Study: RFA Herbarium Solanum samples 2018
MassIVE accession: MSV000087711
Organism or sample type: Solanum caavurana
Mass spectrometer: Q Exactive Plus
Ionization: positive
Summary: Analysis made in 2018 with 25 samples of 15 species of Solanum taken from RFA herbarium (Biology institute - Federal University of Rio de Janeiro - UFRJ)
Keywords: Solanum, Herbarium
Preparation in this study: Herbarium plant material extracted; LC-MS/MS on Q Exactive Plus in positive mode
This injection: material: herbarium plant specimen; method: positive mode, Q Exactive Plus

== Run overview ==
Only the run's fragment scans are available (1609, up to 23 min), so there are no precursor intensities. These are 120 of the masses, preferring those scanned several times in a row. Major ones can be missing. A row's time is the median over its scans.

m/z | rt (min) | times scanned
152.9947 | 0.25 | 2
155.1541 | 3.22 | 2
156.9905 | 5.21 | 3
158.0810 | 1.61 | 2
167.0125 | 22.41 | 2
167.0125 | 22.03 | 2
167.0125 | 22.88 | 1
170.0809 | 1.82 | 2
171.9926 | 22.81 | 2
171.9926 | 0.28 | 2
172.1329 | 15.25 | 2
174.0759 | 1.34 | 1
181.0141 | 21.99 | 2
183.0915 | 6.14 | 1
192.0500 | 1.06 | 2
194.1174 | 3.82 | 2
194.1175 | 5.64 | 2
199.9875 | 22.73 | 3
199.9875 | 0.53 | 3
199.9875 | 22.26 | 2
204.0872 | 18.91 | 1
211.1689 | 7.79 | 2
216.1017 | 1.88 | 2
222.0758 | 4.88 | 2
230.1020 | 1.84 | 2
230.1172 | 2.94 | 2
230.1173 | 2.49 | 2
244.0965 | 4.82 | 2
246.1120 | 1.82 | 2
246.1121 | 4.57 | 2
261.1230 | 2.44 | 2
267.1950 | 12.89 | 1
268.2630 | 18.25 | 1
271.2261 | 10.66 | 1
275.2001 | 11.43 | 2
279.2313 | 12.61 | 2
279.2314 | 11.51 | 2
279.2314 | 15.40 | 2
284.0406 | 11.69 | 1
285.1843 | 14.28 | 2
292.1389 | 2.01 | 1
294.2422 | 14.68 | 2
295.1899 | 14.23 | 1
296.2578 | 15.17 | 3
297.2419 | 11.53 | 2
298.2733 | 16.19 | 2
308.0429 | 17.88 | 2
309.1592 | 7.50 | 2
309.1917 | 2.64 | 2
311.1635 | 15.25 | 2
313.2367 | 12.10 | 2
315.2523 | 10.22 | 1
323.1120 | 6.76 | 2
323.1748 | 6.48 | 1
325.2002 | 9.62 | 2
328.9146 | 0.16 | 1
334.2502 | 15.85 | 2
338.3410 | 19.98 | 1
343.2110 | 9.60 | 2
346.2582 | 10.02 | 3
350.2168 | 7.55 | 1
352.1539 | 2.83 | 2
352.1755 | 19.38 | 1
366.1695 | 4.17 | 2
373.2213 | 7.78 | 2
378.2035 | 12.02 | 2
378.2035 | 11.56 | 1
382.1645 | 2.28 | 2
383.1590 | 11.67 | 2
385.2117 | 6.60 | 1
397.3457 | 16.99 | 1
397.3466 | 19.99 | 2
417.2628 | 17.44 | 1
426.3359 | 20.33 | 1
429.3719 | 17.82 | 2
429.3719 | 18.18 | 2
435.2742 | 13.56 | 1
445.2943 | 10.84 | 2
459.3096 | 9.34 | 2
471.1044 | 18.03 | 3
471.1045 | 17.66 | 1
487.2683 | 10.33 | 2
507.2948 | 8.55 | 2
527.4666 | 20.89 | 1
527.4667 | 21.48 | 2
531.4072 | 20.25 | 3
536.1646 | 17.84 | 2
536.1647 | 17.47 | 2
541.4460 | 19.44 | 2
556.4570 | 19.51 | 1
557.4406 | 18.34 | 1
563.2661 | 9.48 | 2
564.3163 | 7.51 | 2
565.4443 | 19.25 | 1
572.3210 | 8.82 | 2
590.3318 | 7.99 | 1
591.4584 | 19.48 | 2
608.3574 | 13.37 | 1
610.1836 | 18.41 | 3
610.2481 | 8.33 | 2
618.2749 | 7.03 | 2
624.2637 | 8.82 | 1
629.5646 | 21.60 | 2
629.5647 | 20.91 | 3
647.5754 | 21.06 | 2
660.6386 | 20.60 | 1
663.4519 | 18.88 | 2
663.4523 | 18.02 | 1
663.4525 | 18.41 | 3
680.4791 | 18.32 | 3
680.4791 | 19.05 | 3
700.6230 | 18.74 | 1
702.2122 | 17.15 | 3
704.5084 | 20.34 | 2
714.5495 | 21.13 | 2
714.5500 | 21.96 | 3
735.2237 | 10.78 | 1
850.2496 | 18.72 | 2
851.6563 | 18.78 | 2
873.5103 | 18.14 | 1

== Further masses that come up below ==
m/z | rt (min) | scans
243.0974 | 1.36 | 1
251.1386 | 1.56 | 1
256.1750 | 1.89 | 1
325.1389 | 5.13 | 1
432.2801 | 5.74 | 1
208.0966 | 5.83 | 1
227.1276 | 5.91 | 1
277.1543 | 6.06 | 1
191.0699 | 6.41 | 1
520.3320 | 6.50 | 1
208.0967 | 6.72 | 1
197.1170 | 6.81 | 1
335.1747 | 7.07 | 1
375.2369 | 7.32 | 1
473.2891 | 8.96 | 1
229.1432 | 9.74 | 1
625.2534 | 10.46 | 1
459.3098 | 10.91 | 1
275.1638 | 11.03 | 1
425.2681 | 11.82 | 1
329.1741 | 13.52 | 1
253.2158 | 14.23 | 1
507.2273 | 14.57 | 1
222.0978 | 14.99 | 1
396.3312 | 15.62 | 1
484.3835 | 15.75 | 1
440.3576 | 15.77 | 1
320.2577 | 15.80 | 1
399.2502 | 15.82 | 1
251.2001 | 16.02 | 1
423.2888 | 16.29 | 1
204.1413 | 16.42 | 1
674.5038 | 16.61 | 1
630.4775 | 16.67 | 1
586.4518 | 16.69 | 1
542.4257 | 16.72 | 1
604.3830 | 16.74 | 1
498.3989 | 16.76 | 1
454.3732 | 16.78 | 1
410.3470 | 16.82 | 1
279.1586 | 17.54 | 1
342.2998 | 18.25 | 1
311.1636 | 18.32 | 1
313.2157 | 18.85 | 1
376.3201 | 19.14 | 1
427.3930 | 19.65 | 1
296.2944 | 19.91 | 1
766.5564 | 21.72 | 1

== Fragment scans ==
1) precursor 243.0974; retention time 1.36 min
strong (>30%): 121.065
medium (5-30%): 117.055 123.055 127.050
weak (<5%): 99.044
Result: [M+H]+ of C10H14N2O5; best candidate, uncertain: Thymidine, Cc1cn(C2CC(O)C(CO)O2)c(=O)[nH]c1=O.
Fragment ions:
m/z 117.055 C5H9O3+
m/z 121.065 C8H9O+
m/z 123.055 C6H7N2O+
m/z 127.050 C5H7N2O2+
Ranked candidates for C10H14N2O5 [M+H]+:
Thymidine, Cc1cn(C2CC(O)C(CO)O2)c(=O)[nH]c1=O (0.50)
CC=C1C(=O)NC(=O)N1C1CC(O)C(CO)O1 (0.04)
something else (0.46)

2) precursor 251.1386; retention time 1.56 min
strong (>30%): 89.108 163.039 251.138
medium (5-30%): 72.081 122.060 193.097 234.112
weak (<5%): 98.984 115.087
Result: C13H18N2O3, seen as [M+H]+; assigned to Caffeoyl putrescin, NCCCCNC(=O)C=Cc1ccc(O)c(O)c1.
Fragment ions:
m/z 72.081 C4H10N+ from *CCCCN
m/z 89.108 C4H13N2+ from *NCCCCN
m/z 122.060 C7H8NO+
m/z 163.039 C9H7O3+ caffeoyl acylium
m/z 193.097 C10H13N2O2+ loss of C3H6O
m/z 234.112 C13H16NO3+ loss of NH3
m/z 251.138 C13H19N2O3+ precursor
Ranked candidates for C13H18N2O3 [M+H]+:
Caffeoyl putrescin, NCCCCNC(=O)C=Cc1ccc(O)c(O)c1 (0.98)
something else (0.02)

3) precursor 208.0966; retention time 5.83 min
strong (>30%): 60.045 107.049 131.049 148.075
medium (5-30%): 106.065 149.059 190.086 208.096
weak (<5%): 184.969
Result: [M+H]+ of C11H13NO3; best candidate, uncertain: 3-acetamido-3-phenylpropanoic acid, CC(=O)NC(CC(=O)O)c1ccccc1.
Fragment ions:
m/z 60.045 C2H6NO+
m/z 106.065 C7H8N+
m/z 107.049 C7H7O+
m/z 131.049 C9H7O+ loss of C2H7NO2
m/z 148.075 C9H10NO+ loss of C2H4O2
m/z 149.059 C9H9O2+ loss of C2H5NO
m/z 190.086 C11H12NO2+ loss of H2O
m/z 208.096 C11H14NO3+ precursor
Ranked candidates for C11H13NO3 [M+H]+:
3-acetamido-3-phenylpropanoic acid, CC(=O)NC(CC(=O)O)c1ccccc1 (0.64)
something else (0.36)

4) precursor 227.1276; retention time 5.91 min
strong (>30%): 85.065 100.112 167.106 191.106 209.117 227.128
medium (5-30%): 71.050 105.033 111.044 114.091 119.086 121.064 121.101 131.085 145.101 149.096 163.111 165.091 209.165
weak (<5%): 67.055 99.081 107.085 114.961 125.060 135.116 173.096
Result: [M+H]+ of C12H18O4; a weak lead is 12-hydroxyjasmonic acid, O=C(O)CC1CCC(=O)C1CC=CCCO or something close to it.
Fragment ions:
m/z 71.050 C4H7O+
m/z 85.065 C5H9O+
m/z 99.081 C6H11O+
m/z 105.033 C7H5O+
m/z 111.044 C6H7O2+
m/z 119.086 C9H11+
m/z 121.064 C8H9O+
m/z 121.101 C9H13+
m/z 131.085 C10H11+
m/z 145.101 C11H13+
m/z 149.096 C10H13O+ loss of C2H6O3
m/z 163.111 C11H15O+ loss of CH2O2 + H2O
m/z 165.091 C10H13O2+ loss of C2H6O2
m/z 167.106 C10H15O2+ loss of C2H4O2
m/z 191.106 C12H15O2+ loss of 2 H2O
m/z 209.117 C12H17O3+ loss of H2O
m/z 227.128 C12H19O4+ precursor
Ranked candidates for C12H18O4 [M+H]+:
12-hydroxyjasmonic acid, O=C(O)CC1CCC(=O)C1CC=CCCO (0.45)
4'-hydroxyjasmonic acid, CC(O)C=CCC1C(=O)CCC1CC(=O)O (0.03)
something else (0.52)

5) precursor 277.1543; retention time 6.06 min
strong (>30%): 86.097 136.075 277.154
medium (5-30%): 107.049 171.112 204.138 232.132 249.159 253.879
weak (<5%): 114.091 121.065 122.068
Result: [M+H]+, C15H20N2O3, CC(C)CC1NC(=O)C(Cc2ccc(O)cc2)NC1=O, Cyclo(Tyr-Leu) [level 2] No standard was run, so an isomer is possible.
Fragment ions:
m/z 86.097 C5H12N+
m/z 107.049 C7H7O+
m/z 136.075 C8H10NO+
m/z 171.112 C8H15N2O2+
m/z 232.132 C14H18NO2+ loss of CH3NO
m/z 249.159 C14H21N2O2+ loss of CO
m/z 277.154 C15H21N2O3+ precursor

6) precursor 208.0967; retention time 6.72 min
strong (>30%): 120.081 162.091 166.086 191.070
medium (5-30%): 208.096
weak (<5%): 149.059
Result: [M+H]+ of C11H13NO3, probably N-acetylphenylalanine, CC(=O)NC(Cc1ccccc1)C(=O)O.
Fragment ions:
m/z 120.081 C8H10N+ phenylalanine immonium
m/z 149.059 C9H9O2+ from *C(Cc1ccccc1)C(=O)O
m/z 162.091 C10H12NO+ loss of CH2O2
m/z 166.086 C9H12NO2+ loss of C2H2O
m/z 191.070 C11H11O3+ loss of NH3
m/z 208.096 C11H14NO3+ precursor
Ranked candidates for C11H13NO3 [M+H]+:
N-acetylphenylalanine, CC(=O)NC(Cc1ccccc1)C(=O)O (0.90)
something else (0.10)

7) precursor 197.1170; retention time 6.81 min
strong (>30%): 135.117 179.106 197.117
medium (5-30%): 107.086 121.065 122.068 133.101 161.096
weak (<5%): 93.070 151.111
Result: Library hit: Loliolide; C11H16O3; [M+H]+; CC1(C)CC(O)CC2(C)OC(=O)C=C12.
Fragment ions:
m/z 93.070 C7H9+
m/z 107.086 C8H11+ loss of C3H6O3
m/z 121.065 C8H9O+ loss of C3H8O2
m/z 133.101 C10H13+ loss of CH2O2 + H2O
m/z 135.117 C10H15+ loss of CH2O3
m/z 151.111 C10H15O+ loss of CH2O2
m/z 161.096 C11H13O+ loss of 2 H2O
m/z 179.106 C11H15O2+ loss of H2O
m/z 197.117 C11H17O3+ precursor

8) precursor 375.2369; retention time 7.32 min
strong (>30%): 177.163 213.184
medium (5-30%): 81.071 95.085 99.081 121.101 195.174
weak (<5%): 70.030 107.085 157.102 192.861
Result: [M+H]+ of C19H34O7; a weak lead is Tsangane L 3-glucoside, CC1=C(CCC(C)O)C(C)(C)CC(OC2OC(CO)C(O)C(O)C2O)C1 or something close to it. Likely class: Prenol lipids.
Fragment ions:
m/z 81.071 C6H9+
m/z 95.085 C7H11+
m/z 99.081 C6H11O+
m/z 107.085 C8H11+
m/z 121.101 C9H13+
m/z 157.102 C12H13+
m/z 177.163 C13H21+
m/z 195.174 C13H23O+
m/z 213.184 C13H25O2+
Ranked candidates for C19H34O7 [M+H]+:
Tsangane L 3-glucoside, CC1=C(CCC(C)O)C(C)(C)CC(OC2OC(CO)C(O)C(O)C2O)C1 (0.32)
CC1=C(CCC(C)OC2OC(CO)C(O)C(O)C2O)C(C)(C)CC(O)C1 (0.12)
something else (0.56)

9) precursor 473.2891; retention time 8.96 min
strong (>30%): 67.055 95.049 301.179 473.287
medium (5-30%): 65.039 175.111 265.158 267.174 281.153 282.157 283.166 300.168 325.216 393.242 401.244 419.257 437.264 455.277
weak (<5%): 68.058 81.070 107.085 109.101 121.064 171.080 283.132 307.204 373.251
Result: Likely Dihydrowithaferin A, CC1=C(CO)C(=O)OC(C(C)C2CCC3C4CC5OC56C(O)CCC(=O)C6(C)C4CCC23C)C1 or a close isomer (C28H40O6, [M+H]+).
Fragment ions:
m/z 65.039 C5H5+
m/z 67.055 C5H7+
m/z 95.049 C6H7O+
m/z 107.085 C8H11+
m/z 109.101 C8H13+
m/z 121.064 C8H9O+
m/z 175.111 C12H15O+
m/z 265.158 C19H21O+
m/z 267.174 C19H23O+
m/z 281.153 C19H21O2+
m/z 301.179 C19H25O3+
m/z 325.216 C22H29O2+
m/z 393.242 C26H33O3+
m/z 419.257 C28H35O3+ loss of 3 H2O
m/z 455.277 C28H39O5+ loss of H2O
m/z 473.287 C28H41O6+ precursor
Ranked candidates for C28H40O6 [M+H]+:
Dihydrowithaferin A, CC1=C(CO)C(=O)OC(C(C)C2CCC3C4CC5OC56C(O)CCC(=O)C6(C)C4CCC23C)C1 (0.21)
Jaborosalactone D, CC1=C(CO)C(=O)OC(C(C)C2CCC3C4CC(O)C5(O)CC=CC(=O)C5(C)C4CCC23C)C1 (0.10)
something else (0.69)

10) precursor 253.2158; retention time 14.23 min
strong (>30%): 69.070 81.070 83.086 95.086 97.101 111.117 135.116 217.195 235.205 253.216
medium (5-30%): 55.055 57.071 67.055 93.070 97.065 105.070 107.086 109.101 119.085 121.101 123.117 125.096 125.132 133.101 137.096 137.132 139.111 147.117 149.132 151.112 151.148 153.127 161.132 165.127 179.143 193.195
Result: Tentatively the lipid FA 16:1;O (C16H30O3, [M+H-H2O]+).
Fragment ions:
m/z 55.055 C4H7+
m/z 57.071 C4H9+
m/z 67.055 C5H7+
m/z 69.070 C5H9+
m/z 81.070 C6H9+
m/z 83.086 C6H11+
m/z 93.070 C7H9+
m/z 95.086 C7H11+
m/z 97.065 C6H9O+
m/z 97.101 C7H13+
m/z 105.070 C8H9+
m/z 107.086 C8H11+
m/z 109.101 C8H13+
m/z 111.117 C8H15+
m/z 119.085 C9H11+
m/z 121.101 C9H13+
m/z 123.117 C9H15+
m/z 125.096 C8H13O+
m/z 125.132 C9H17+
m/z 133.101 C10H13+
m/z 135.116 C10H15+
m/z 137.096 C9H13O+
m/z 137.132 C10H17+
m/z 139.111 C9H15O+
m/z 149.132 C11H17+
m/z 151.112 C10H15O+
m/z 151.148 C11H19+
m/z 153.127 C10H17O+
m/z 165.127 C11H17O+ loss of C5H12O
m/z 179.143 C12H19O+ loss of C4H10O
m/z 193.195 C14H25+ loss of C2H4O2
m/z 217.195 C16H25+ loss of 2 H2O
m/z 235.205 C16H27O+ loss of H2O
m/z 253.216 C16H29O2+ precursor

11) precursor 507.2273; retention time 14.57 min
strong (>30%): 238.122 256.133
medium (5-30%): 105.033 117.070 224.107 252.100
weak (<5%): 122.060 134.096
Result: [M+H]+, C32H30N2O4, c1ccccc1CC(COC(=O)C(Cc1ccccc1)NC(=O)c1ccccc1)NC(=O)c1ccccc1, Asperphenamate [level 2].
Fragment ions:
m/z 105.033 C7H5O+ benzoyl
m/z 117.070 C9H9+
m/z 134.096 C9H12N+
m/z 224.107 C15H14NO+ from *C(Cc1ccccc1)NC(=O)c1ccccc1
m/z 238.122 C16H16NO+ from *CC(Cc1ccccc1)NC(=O)c1ccccc1
m/z 256.133 C16H18NO2+

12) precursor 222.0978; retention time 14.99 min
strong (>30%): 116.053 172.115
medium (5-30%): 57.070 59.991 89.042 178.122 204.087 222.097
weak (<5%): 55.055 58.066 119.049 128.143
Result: [M+H]+ of C9H19NOS2; best candidate, uncertain: hydroxy N,N-dibutylcarbamodithioate, CCCCN(CCCC)C(=S)SO. Likely class: Organonitrogen compounds.
Fragment ions:
m/z 57.070 C4H9+
m/z 58.066 C3H8N+
m/z 59.991 CH2NS+
m/z 89.042 C4H9S+
m/z 116.053 C5H10NS+
m/z 172.115 C9H18NS+ loss of H2OS
m/z 204.087 C9H18NS2+ loss of H2O
m/z 222.097 C9H20NOS2+ precursor
Ranked candidates for C9H19NOS2 [M+H]+:
hydroxy N,N-dibutylcarbamodithioate, CCCCN(CCCC)C(=S)SO (0.60)
something else (0.40)

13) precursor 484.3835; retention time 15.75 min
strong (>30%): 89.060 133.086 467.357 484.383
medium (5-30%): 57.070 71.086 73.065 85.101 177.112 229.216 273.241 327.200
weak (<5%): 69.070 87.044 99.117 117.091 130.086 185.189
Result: [M+NH4]+ of C24H50O8; a weak lead is CCCCCCCCCCOCCOCCOCCOCCOCCOCCOCCO or something close to it. Likely class: Organooxygen compounds.
Fragment ions:
m/z 57.070 C4H9+
m/z 71.086 C5H11+
m/z 73.065 C4H9O+
m/z 85.101 C6H13+
m/z 89.060 C4H9O2+
m/z 133.086 C6H13O3+
m/z 177.112 C8H17O4+
m/z 229.216 C14H29O2+
m/z 327.200 C14H31O8+
m/z 467.357 C24H51O8+ loss of NH3
m/z 484.383 C24H54NO8+ precursor

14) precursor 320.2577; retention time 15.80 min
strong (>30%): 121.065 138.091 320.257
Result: Level 2: C20H33NO2 | [M+H]+ | C(CC)CCCCCCCCC(=O)NCCc1ccc(O)cc1 Branching and double-bond position are not determined by this spectrum.
Fragment ions:
m/z 121.065 C8H9O+
m/z 138.091 C8H12NO+
m/z 320.257 C20H34NO2+ precursor

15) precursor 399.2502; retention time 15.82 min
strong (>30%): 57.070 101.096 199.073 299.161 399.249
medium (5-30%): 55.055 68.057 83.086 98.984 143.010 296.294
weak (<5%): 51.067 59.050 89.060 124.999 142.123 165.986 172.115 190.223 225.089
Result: [M+H]+ of Tri(butoxyethyl)phosphate (C18H39O7P); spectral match. CCCCOCCOP(=O)(OCCOCCCC)OCCOCCCC.
Fragment ions:
m/z 55.055 C4H7+
m/z 57.070 C4H9+
m/z 59.050 C3H7O+
m/z 83.086 C6H11+
m/z 89.060 C4H9O2+
m/z 98.984 H4O4P+
m/z 101.096 C6H13O+
m/z 124.999 C2H6O4P+
m/z 143.010 C2H8O5P+
m/z 199.073 C6H16O5P+
m/z 225.089 C8H18O5P+
m/z 299.161 C12H28O6P+
m/z 399.249 C18H40O7P+ precursor

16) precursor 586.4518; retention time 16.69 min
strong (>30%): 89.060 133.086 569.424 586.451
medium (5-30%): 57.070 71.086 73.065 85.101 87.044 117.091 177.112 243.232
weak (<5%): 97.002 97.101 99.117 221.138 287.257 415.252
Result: [M+NH4]+ of C29H60O10; a weak lead is CCCCCCCCCCCOCCOCCOCCOCCOCCOCCOCCOCCOCCO or something close to it.
Fragment ions:
m/z 57.070 C4H9+
m/z 71.086 C5H11+
m/z 73.065 C4H9O+
m/z 85.101 C6H13+
m/z 87.044 C4H7O2+
m/z 89.060 C4H9O2+
m/z 97.101 C7H13+
m/z 117.091 C6H13O2+
m/z 133.086 C6H13O3+
m/z 177.112 C8H17O4+
m/z 221.138 C10H21O5+
m/z 243.232 C15H31O2+
m/z 287.257 C17H35O3+
m/z 569.424 C29H61O10+ loss of NH3
m/z 586.451 C29H64NO10+ precursor

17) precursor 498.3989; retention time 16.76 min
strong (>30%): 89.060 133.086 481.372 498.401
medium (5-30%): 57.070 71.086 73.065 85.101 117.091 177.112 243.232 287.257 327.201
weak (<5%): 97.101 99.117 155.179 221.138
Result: [M+NH4]+ of C25H52O8; a weak lead is CCCCCCCCCCCOCCOCCOCCOCCOCCOCCOCCO or something close to it. Likely class: Organooxygen compounds.
Fragment ions:
m/z 57.070 C4H9+
m/z 71.086 C5H11+
m/z 73.065 C4H9O+
m/z 85.101 C6H13+
m/z 89.060 C4H9O2+
m/z 97.101 C7H13+
m/z 117.091 C6H13O2+
m/z 133.086 C6H13O3+
m/z 177.112 C8H17O4+
m/z 243.232 C15H31O2+
m/z 327.201 C14H31O8+
m/z 481.372 C25H53O8+ loss of NH3
m/z 498.401 C25H56NO8+ precursor

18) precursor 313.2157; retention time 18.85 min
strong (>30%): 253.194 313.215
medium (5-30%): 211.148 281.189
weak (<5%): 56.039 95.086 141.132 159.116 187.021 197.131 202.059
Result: [M+H-H2O]+ of C21H30O3; a weak lead is COC(=O)C1(C)CCCC2(C)c3ccc(C(C)C)cc3C(O)CC12 or something close to it.
Fragment ions:
m/z 159.116 C12H15+
m/z 211.148 C16H19+
m/z 253.194 C19H25+ loss of C2H4O2
m/z 281.189 C20H25O+ loss of CH4O
m/z 313.215 C21H29O2+ precursor
Ranked candidates for C21H30O3 [M+H-H2O]+:
COC(=O)C1(C)CCCC2(C)c3ccc(C(C)C)cc3C(O)CC12 (0.28)
something else (0.72)

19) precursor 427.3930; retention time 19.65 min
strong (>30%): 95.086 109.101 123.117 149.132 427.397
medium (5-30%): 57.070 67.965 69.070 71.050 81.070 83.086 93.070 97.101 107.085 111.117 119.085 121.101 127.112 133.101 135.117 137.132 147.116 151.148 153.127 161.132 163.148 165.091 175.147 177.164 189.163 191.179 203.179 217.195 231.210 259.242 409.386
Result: C30H50O, [M+H]+: lanosterol or an isomer (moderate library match). CC(C)=CCCC(C)C1CCC2(C)C3=C(CCC12C)C1(C)CCC(O)C(C)(C)C1CC3.
Fragment ions:
m/z 69.070 C5H9+
m/z 81.070 C6H9+
m/z 95.086 C7H11+
m/z 107.085 C8H11+
m/z 109.101 C8H13+
m/z 121.101 C9H13+
m/z 123.117 C9H15+
m/z 135.117 C10H15+
m/z 137.132 C10H17+
m/z 147.116 C11H15+
m/z 149.132 C11H17+
m/z 161.132 C12H17+
m/z 191.179 C14H23+
m/z 203.179 C15H23+
m/z 217.195 C16H25+
m/z 427.397 C30H51O+ precursor

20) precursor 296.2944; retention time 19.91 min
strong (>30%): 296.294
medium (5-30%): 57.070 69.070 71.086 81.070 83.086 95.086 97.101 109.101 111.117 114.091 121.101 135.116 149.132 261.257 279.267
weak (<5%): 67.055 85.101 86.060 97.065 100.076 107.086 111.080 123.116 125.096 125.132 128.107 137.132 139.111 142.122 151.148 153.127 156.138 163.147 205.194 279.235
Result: Tentatively the lipid FA 19:1 amide (C19H37NO, [M+H]+).
Fragment ions:
m/z 57.070 C4H9+
m/z 67.055 C5H7+
m/z 69.070 C5H9+
m/z 71.086 C5H11+
m/z 81.070 C6H9+
m/z 83.086 C6H11+
m/z 85.101 C6H13+
m/z 86.060 C4H8NO+
m/z 95.086 C7H11+
m/z 97.065 C6H9O+
m/z 97.101 C7H13+
m/z 100.076 C5H10NO+
m/z 107.086 C8H11+
m/z 109.101 C8H13+
m/z 111.080 C7H11O+
m/z 111.117 C8H15+
m/z 114.091 C6H12NO+
m/z 121.101 C9H13+
m/z 123.116 C9H15+
m/z 125.096 C8H13O+
m/z 125.132 C9H17+
m/z 128.107 C7H14NO+
m/z 135.116 C10H15+
m/z 137.132 C10H17+
m/z 139.111 C9H15O+
m/z 142.122 C8H16NO+
m/z 149.132 C11H17+
m/z 151.148 C11H19+
m/z 153.127 C10H17O+
m/z 156.138 C9H18NO+
m/z 261.257 C19H33+ loss of H2O + NH3
m/z 279.267 C19H35O+ loss of NH3
m/z 296.294 C19H38NO+ precursor

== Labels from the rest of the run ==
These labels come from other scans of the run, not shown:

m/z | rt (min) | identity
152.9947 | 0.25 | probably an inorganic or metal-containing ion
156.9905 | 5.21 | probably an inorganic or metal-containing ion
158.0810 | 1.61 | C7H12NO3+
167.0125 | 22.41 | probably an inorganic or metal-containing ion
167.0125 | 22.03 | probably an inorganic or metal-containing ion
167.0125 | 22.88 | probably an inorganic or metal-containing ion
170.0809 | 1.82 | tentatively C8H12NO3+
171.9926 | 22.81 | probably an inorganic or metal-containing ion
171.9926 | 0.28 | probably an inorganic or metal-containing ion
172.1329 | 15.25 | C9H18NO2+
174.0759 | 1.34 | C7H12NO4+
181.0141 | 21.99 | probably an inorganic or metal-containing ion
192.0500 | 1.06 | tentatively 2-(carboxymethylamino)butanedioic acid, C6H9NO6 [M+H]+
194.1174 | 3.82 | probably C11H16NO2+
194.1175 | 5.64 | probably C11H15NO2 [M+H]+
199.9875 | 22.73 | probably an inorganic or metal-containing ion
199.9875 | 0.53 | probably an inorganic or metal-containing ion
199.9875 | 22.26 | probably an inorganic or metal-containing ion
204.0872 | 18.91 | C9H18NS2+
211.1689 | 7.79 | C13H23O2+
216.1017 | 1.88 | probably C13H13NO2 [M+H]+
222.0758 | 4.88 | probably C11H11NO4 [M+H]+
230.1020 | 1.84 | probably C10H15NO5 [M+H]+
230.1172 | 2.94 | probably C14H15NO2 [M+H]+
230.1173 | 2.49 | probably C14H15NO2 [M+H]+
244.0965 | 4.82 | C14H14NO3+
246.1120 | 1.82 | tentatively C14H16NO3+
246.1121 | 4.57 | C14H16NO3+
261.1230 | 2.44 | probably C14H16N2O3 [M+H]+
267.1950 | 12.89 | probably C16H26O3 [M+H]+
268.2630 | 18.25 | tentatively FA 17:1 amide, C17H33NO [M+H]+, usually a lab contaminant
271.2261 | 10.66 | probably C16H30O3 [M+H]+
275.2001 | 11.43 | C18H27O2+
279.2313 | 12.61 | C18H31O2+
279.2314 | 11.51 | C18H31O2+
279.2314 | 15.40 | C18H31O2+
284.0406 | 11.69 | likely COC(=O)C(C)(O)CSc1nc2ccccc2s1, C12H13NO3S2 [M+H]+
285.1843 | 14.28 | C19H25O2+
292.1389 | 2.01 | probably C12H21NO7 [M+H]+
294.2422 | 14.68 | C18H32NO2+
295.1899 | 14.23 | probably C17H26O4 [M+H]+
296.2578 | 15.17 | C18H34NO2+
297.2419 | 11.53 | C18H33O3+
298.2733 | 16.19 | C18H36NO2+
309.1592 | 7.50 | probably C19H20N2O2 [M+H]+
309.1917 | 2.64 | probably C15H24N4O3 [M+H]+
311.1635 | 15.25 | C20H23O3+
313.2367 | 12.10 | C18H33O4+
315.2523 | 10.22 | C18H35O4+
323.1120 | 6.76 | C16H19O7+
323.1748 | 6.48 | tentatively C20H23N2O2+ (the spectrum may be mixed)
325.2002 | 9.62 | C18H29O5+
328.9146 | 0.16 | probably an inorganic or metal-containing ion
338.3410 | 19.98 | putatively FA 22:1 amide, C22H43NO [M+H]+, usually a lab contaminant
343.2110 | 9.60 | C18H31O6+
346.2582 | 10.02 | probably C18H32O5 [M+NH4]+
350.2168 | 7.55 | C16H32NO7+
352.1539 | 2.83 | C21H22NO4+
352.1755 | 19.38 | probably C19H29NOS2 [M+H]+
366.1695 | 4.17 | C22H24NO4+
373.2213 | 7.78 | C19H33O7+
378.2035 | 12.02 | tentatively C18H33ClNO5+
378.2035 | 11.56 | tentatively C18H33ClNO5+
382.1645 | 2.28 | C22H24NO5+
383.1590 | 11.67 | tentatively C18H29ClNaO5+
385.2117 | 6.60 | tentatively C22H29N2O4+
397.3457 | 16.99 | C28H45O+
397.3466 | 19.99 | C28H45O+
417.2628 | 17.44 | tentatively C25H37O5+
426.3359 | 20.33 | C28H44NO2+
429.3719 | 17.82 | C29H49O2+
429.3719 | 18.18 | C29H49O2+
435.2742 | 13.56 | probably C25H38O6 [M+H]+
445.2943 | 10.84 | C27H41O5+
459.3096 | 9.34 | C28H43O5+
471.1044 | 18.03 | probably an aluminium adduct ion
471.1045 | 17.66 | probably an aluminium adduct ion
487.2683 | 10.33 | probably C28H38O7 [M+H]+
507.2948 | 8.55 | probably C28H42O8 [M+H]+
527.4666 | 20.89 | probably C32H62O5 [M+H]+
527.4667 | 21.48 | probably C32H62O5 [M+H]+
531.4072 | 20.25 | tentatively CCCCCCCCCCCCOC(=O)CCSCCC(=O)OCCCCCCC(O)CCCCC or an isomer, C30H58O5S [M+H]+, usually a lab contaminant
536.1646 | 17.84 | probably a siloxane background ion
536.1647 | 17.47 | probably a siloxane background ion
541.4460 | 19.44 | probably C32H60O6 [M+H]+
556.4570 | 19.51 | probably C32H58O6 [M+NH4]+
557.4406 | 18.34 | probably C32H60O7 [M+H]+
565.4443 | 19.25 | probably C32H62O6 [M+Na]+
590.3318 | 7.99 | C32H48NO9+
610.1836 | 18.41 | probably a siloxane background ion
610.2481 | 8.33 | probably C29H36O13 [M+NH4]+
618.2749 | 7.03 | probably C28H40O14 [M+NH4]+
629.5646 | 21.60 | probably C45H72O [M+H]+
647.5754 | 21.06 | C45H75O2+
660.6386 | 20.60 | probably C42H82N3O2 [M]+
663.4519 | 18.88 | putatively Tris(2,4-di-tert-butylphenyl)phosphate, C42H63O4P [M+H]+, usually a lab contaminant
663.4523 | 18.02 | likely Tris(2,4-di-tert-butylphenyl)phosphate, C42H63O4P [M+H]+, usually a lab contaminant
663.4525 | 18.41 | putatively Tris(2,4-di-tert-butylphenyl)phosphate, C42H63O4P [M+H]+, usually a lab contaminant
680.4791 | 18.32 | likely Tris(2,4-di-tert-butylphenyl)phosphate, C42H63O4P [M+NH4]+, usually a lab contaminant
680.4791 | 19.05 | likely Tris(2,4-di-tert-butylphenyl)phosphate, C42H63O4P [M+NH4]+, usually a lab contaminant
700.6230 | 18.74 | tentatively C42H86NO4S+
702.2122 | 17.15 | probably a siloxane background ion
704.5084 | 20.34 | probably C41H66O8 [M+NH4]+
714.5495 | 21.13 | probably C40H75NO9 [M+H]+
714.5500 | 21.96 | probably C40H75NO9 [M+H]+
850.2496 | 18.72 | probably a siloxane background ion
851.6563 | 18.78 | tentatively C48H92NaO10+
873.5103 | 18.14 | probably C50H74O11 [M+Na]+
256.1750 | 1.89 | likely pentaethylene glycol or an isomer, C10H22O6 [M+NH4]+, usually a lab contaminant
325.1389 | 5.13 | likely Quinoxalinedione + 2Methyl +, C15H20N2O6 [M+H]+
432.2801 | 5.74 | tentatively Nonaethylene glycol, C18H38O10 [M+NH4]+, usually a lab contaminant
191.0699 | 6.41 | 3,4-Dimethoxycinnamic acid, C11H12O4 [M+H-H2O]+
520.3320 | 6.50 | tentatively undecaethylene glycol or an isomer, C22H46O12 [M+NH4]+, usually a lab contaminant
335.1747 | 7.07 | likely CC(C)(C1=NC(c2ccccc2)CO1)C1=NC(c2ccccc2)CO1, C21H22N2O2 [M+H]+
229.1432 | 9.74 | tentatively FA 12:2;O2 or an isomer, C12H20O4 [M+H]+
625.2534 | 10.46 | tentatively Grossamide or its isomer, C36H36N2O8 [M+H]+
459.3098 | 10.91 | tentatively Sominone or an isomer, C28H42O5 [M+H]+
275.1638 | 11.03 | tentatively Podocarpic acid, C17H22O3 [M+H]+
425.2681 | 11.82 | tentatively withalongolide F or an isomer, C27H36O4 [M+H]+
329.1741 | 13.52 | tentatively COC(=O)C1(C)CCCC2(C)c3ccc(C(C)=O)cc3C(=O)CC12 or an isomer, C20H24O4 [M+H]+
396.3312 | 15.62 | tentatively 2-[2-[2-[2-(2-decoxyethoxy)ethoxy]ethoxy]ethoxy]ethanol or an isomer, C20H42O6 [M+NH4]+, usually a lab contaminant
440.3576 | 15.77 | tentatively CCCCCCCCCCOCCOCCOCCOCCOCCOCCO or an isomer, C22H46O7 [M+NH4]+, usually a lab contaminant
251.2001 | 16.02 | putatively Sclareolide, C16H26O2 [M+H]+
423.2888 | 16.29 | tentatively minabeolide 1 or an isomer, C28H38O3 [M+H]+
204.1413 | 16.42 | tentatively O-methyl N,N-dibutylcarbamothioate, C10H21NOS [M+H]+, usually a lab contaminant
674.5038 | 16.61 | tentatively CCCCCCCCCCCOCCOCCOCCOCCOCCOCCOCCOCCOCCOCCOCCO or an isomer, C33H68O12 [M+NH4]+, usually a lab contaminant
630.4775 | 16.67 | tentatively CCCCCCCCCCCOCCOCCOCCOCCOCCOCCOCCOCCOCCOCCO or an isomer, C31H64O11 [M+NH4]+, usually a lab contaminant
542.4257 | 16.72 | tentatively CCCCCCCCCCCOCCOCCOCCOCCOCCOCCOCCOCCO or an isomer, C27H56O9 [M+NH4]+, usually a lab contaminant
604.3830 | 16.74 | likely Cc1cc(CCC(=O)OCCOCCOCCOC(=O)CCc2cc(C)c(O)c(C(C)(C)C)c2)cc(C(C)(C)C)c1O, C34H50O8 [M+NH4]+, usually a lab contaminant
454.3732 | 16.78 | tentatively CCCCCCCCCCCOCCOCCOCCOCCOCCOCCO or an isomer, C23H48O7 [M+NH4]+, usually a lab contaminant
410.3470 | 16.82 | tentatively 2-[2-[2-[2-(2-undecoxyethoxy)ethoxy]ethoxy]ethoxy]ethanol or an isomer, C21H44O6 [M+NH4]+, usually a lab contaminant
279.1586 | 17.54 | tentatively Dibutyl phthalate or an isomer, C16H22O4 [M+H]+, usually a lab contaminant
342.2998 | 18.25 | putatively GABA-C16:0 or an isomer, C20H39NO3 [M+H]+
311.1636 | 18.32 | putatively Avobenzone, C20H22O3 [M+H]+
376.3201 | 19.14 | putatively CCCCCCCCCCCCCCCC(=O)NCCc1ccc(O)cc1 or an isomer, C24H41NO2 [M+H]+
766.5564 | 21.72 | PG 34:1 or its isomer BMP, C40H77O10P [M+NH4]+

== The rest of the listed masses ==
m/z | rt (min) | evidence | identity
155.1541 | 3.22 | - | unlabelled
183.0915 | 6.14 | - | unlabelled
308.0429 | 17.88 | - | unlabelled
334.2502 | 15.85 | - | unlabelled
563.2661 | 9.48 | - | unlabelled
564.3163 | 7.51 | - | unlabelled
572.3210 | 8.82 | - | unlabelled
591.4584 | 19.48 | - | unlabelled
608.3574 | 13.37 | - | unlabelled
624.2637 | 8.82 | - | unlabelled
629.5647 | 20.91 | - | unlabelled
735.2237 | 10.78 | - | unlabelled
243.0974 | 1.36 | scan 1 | tentatively Thymidine, C10H14N2O5 [M+H]+
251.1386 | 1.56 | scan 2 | Caffeoyl putrescin, C13H18N2O3 [M+H]+
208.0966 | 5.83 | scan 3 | tentatively 3-acetamido-3-phenylpropanoic acid, C11H13NO3 [M+H]+
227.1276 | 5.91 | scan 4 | tentatively 12-hydroxyjasmonic acid or an isomer, C12H18O4 [M+H]+
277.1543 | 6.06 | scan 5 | putatively Cyclo(Tyr-Leu) or an isomer, C15H20N2O3 [M+H]+
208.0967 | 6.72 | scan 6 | likely N-acetylphenylalanine, C11H13NO3 [M+H]+
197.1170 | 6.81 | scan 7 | putatively Loliolide, C11H16O3 [M+H]+
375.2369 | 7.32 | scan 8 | tentatively Tsangane L 3-glucoside or an isomer, C19H34O7 [M+H]+
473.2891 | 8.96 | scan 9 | likely Dihydrowithaferin A or an isomer, C28H40O6 [M+H]+
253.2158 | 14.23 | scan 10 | tentatively FA 16:1;O, C16H30O3 [M+H-H2O]+
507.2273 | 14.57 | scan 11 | putatively Asperphenamate, C32H30N2O4 [M+H]+
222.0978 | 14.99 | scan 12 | tentatively hydroxy N,N-dibutylcarbamodithioate, C9H19NOS2 [M+H]+, usually a lab contaminant
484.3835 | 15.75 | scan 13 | tentatively CCCCCCCCCCOCCOCCOCCOCCOCCOCCOCCO or an isomer, C24H50O8 [M+NH4]+, usually a lab contaminant
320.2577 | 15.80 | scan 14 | putatively CCCCCCCCCCCC(=O)NCCc1ccc(O)cc1 or an isomer, C20H33NO2 [M+H]+
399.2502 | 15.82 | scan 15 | putatively Tri(butoxyethyl)phosphate, C18H39O7P [M+H]+, usually a lab contaminant
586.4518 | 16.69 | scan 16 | tentatively CCCCCCCCCCCOCCOCCOCCOCCOCCOCCOCCOCCOCCO or an isomer, C29H60O10 [M+NH4]+, usually a lab contaminant
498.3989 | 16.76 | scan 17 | tentatively CCCCCCCCCCCOCCOCCOCCOCCOCCOCCOCCO or an isomer, C25H52O8 [M+NH4]+, usually a lab contaminant
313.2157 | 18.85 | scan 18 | tentatively COC(=O)C1(C)CCCC2(C)c3ccc(C(C)C)cc3C(O)CC12 or an isomer, C21H30O3 [M+H-H2O]+
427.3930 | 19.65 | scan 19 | tentatively lanosterol or an isomer, C30H50O [M+H]+
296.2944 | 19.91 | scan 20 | tentatively FA 19:1 amide, C19H37NO [M+H]+, usually a lab contaminant

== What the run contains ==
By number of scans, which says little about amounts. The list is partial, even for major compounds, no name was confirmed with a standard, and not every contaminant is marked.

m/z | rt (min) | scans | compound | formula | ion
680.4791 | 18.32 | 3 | likely Tris(2,4-di-tert-butylphenyl)phosphate, usually a lab contaminant | C42H63O4P | [M+NH4]+
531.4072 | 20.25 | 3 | tentatively CCCCCCCCCCCCOC(=O)CCSCCC(=O)OCCCCCCC(O)CCCCC or an isomer, usually a lab contaminant | C30H58O5S | [M+H]+
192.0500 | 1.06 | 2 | tentatively 2-(carboxymethylamino)butanedioic acid | C6H9NO6 | [M+H]+
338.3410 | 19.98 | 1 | putatively FA 22:1 amide, usually a lab contaminant | C22H43NO | [M+H]+
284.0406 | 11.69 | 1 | likely COC(=O)C(C)(O)CSc1nc2ccccc2s1 | C12H13NO3S2 | [M+H]+
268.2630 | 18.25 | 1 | tentatively FA 17:1 amide, usually a lab contaminant | C17H33NO | [M+H]+
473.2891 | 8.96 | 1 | likely Dihydrowithaferin A or an isomer | C28H40O6 | [M+H]+
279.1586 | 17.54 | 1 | tentatively Dibutyl phthalate or an isomer, usually a lab contaminant | C16H22O4 | [M+H]+
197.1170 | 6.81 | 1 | putatively Loliolide | C11H16O3 | [M+H]+
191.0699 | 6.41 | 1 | 3,4-Dimethoxycinnamic acid | C11H12O4 | [M+H-H2O]+
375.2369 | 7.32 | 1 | tentatively Tsangane L 3-glucoside or an isomer | C19H34O7 | [M+H]+
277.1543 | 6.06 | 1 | putatively Cyclo(Tyr-Leu) or an isomer | C15H20N2O3 | [M+H]+
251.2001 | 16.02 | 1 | putatively Sclareolide | C16H26O2 | [M+H]+
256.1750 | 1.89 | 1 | likely pentaethylene glycol or an isomer, usually a lab contaminant | C10H22O6 | [M+NH4]+
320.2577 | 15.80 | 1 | putatively CCCCCCCCCCCC(=O)NCCc1ccc(O)cc1 or an isomer | C20H33NO2 | [M+H]+
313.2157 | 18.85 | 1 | tentatively COC(=O)C1(C)CCCC2(C)c3ccc(C(C)C)cc3C(O)CC12 or an isomer | C21H30O3 | [M+H-H2O]+
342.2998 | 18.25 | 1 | putatively GABA-C16:0 or an isomer | C20H39NO3 | [M+H]+
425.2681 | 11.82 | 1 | tentatively withalongolide F or an isomer | C27H36O4 | [M+H]+
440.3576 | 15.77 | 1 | tentatively CCCCCCCCCCOCCOCCOCCOCCOCCOCCO or an isomer, usually a lab contaminant | C22H46O7 | [M+NH4]+
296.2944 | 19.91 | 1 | tentatively FA 19:1 amide, usually a lab contaminant | C19H37NO | [M+H]+
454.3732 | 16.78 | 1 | tentatively CCCCCCCCCCCOCCOCCOCCOCCOCCOCCO or an isomer, usually a lab contaminant | C23H48O7 | [M+NH4]+
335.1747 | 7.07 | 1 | likely CC(C)(C1=NC(c2ccccc2)CO1)C1=NC(c2ccccc2)CO1 | C21H22N2O2 | [M+H]+
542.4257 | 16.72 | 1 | tentatively CCCCCCCCCCCOCCOCCOCCOCCOCCOCCOCCOCCO or an isomer, usually a lab contaminant | C27H56O9 | [M+NH4]+
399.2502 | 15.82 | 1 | putatively Tri(butoxyethyl)phosphate, usually a lab contaminant | C18H39O7P | [M+H]+
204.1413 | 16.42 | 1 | tentatively O-methyl N,N-dibutylcarbamothioate, usually a lab contaminant | C10H21NOS | [M+H]+
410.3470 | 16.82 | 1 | tentatively 2-[2-[2-[2-(2-undecoxyethoxy)ethoxy]ethoxy]ethoxy]ethanol or an isomer, usually a lab contaminant | C21H44O6 | [M+NH4]+
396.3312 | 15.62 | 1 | tentatively 2-[2-[2-[2-(2-decoxyethoxy)ethoxy]ethoxy]ethoxy]ethanol or an isomer, usually a lab contaminant | C20H42O6 | [M+NH4]+
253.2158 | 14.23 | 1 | tentatively FA 16:1;O | C16H30O3 | [M+H-H2O]+
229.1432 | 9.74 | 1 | tentatively FA 12:2;O2 or an isomer | C12H20O4 | [M+H]+
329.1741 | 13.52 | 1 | tentatively COC(=O)C1(C)CCCC2(C)c3ccc(C(C)=O)cc3C(=O)CC12 or an isomer | C20H24O4 | [M+H]+
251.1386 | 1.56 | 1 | Caffeoyl putrescin | C13H18N2O3 | [M+H]+
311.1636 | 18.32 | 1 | putatively Avobenzone | C20H22O3 | [M+H]+
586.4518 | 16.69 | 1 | tentatively CCCCCCCCCCCOCCOCCOCCOCCOCCOCCOCCOCCOCCO or an isomer, usually a lab contaminant | C29H60O10 | [M+NH4]+
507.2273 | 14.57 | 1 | putatively Asperphenamate | C32H30N2O4 | [M+H]+
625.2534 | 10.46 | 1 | tentatively Grossamide or its isomer | C36H36N2O8 | [M+H]+
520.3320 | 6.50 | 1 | tentatively undecaethylene glycol or an isomer, usually a lab contaminant | C22H46O12 | [M+NH4]+
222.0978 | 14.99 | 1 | tentatively hydroxy N,N-dibutylcarbamodithioate, usually a lab contaminant | C9H19NOS2 | [M+H]+
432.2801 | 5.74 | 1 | tentatively Nonaethylene glycol, usually a lab contaminant | C18H38O10 | [M+NH4]+
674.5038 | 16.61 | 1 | tentatively CCCCCCCCCCCOCCOCCOCCOCCOCCOCCOCCOCCOCCOCCOCCO or an isomer, usually a lab contaminant | C33H68O12 | [M+NH4]+
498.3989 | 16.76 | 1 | tentatively CCCCCCCCCCCOCCOCCOCCOCCOCCOCCOCCO or an isomer, usually a lab contaminant | C25H52O8 | [M+NH4]+
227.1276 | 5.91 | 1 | tentatively 12-hydroxyjasmonic acid or an isomer | C12H18O4 | [M+H]+
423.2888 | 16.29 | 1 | tentatively minabeolide 1 or an isomer | C28H38O3 | [M+H]+
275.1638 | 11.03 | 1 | tentatively Podocarpic acid | C17H22O3 | [M+H]+
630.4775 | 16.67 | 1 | tentatively CCCCCCCCCCCOCCOCCOCCOCCOCCOCCOCCOCCOCCOCCO or an isomer, usually a lab contaminant | C31H64O11 | [M+NH4]+
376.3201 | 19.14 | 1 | putatively CCCCCCCCCCCCCCCC(=O)NCCc1ccc(O)cc1 or an isomer | C24H41NO2 | [M+H]+
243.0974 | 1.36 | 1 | tentatively Thymidine | C10H14N2O5 | [M+H]+
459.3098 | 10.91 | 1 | tentatively Sominone or an isomer | C28H42O5 | [M+H]+
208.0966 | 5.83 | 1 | tentatively 3-acetamido-3-phenylpropanoic acid | C11H13NO3 | [M+H]+
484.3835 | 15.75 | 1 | tentatively CCCCCCCCCCOCCOCCOCCOCCOCCOCCOCCO or an isomer, usually a lab contaminant | C24H50O8 | [M+NH4]+
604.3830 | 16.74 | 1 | likely Cc1cc(CCC(=O)OCCOCCOCCOC(=O)CCc2cc(C)c(O)c(C(C)(C)C)c2)cc(C(C)(C)C)c1O, usually a lab contaminant | C34H50O8 | [M+NH4]+
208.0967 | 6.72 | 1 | likely N-acetylphenylalanine | C11H13NO3 | [M+H]+
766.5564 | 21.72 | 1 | PG 34:1 or its isomer BMP | C40H77O10P | [M+NH4]+
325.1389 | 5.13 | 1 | likely Quinoxalinedione + 2Methyl + | C15H20N2O6 | [M+H]+
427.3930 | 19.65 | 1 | tentatively lanosterol or an isomer | C30H50O | [M+H]+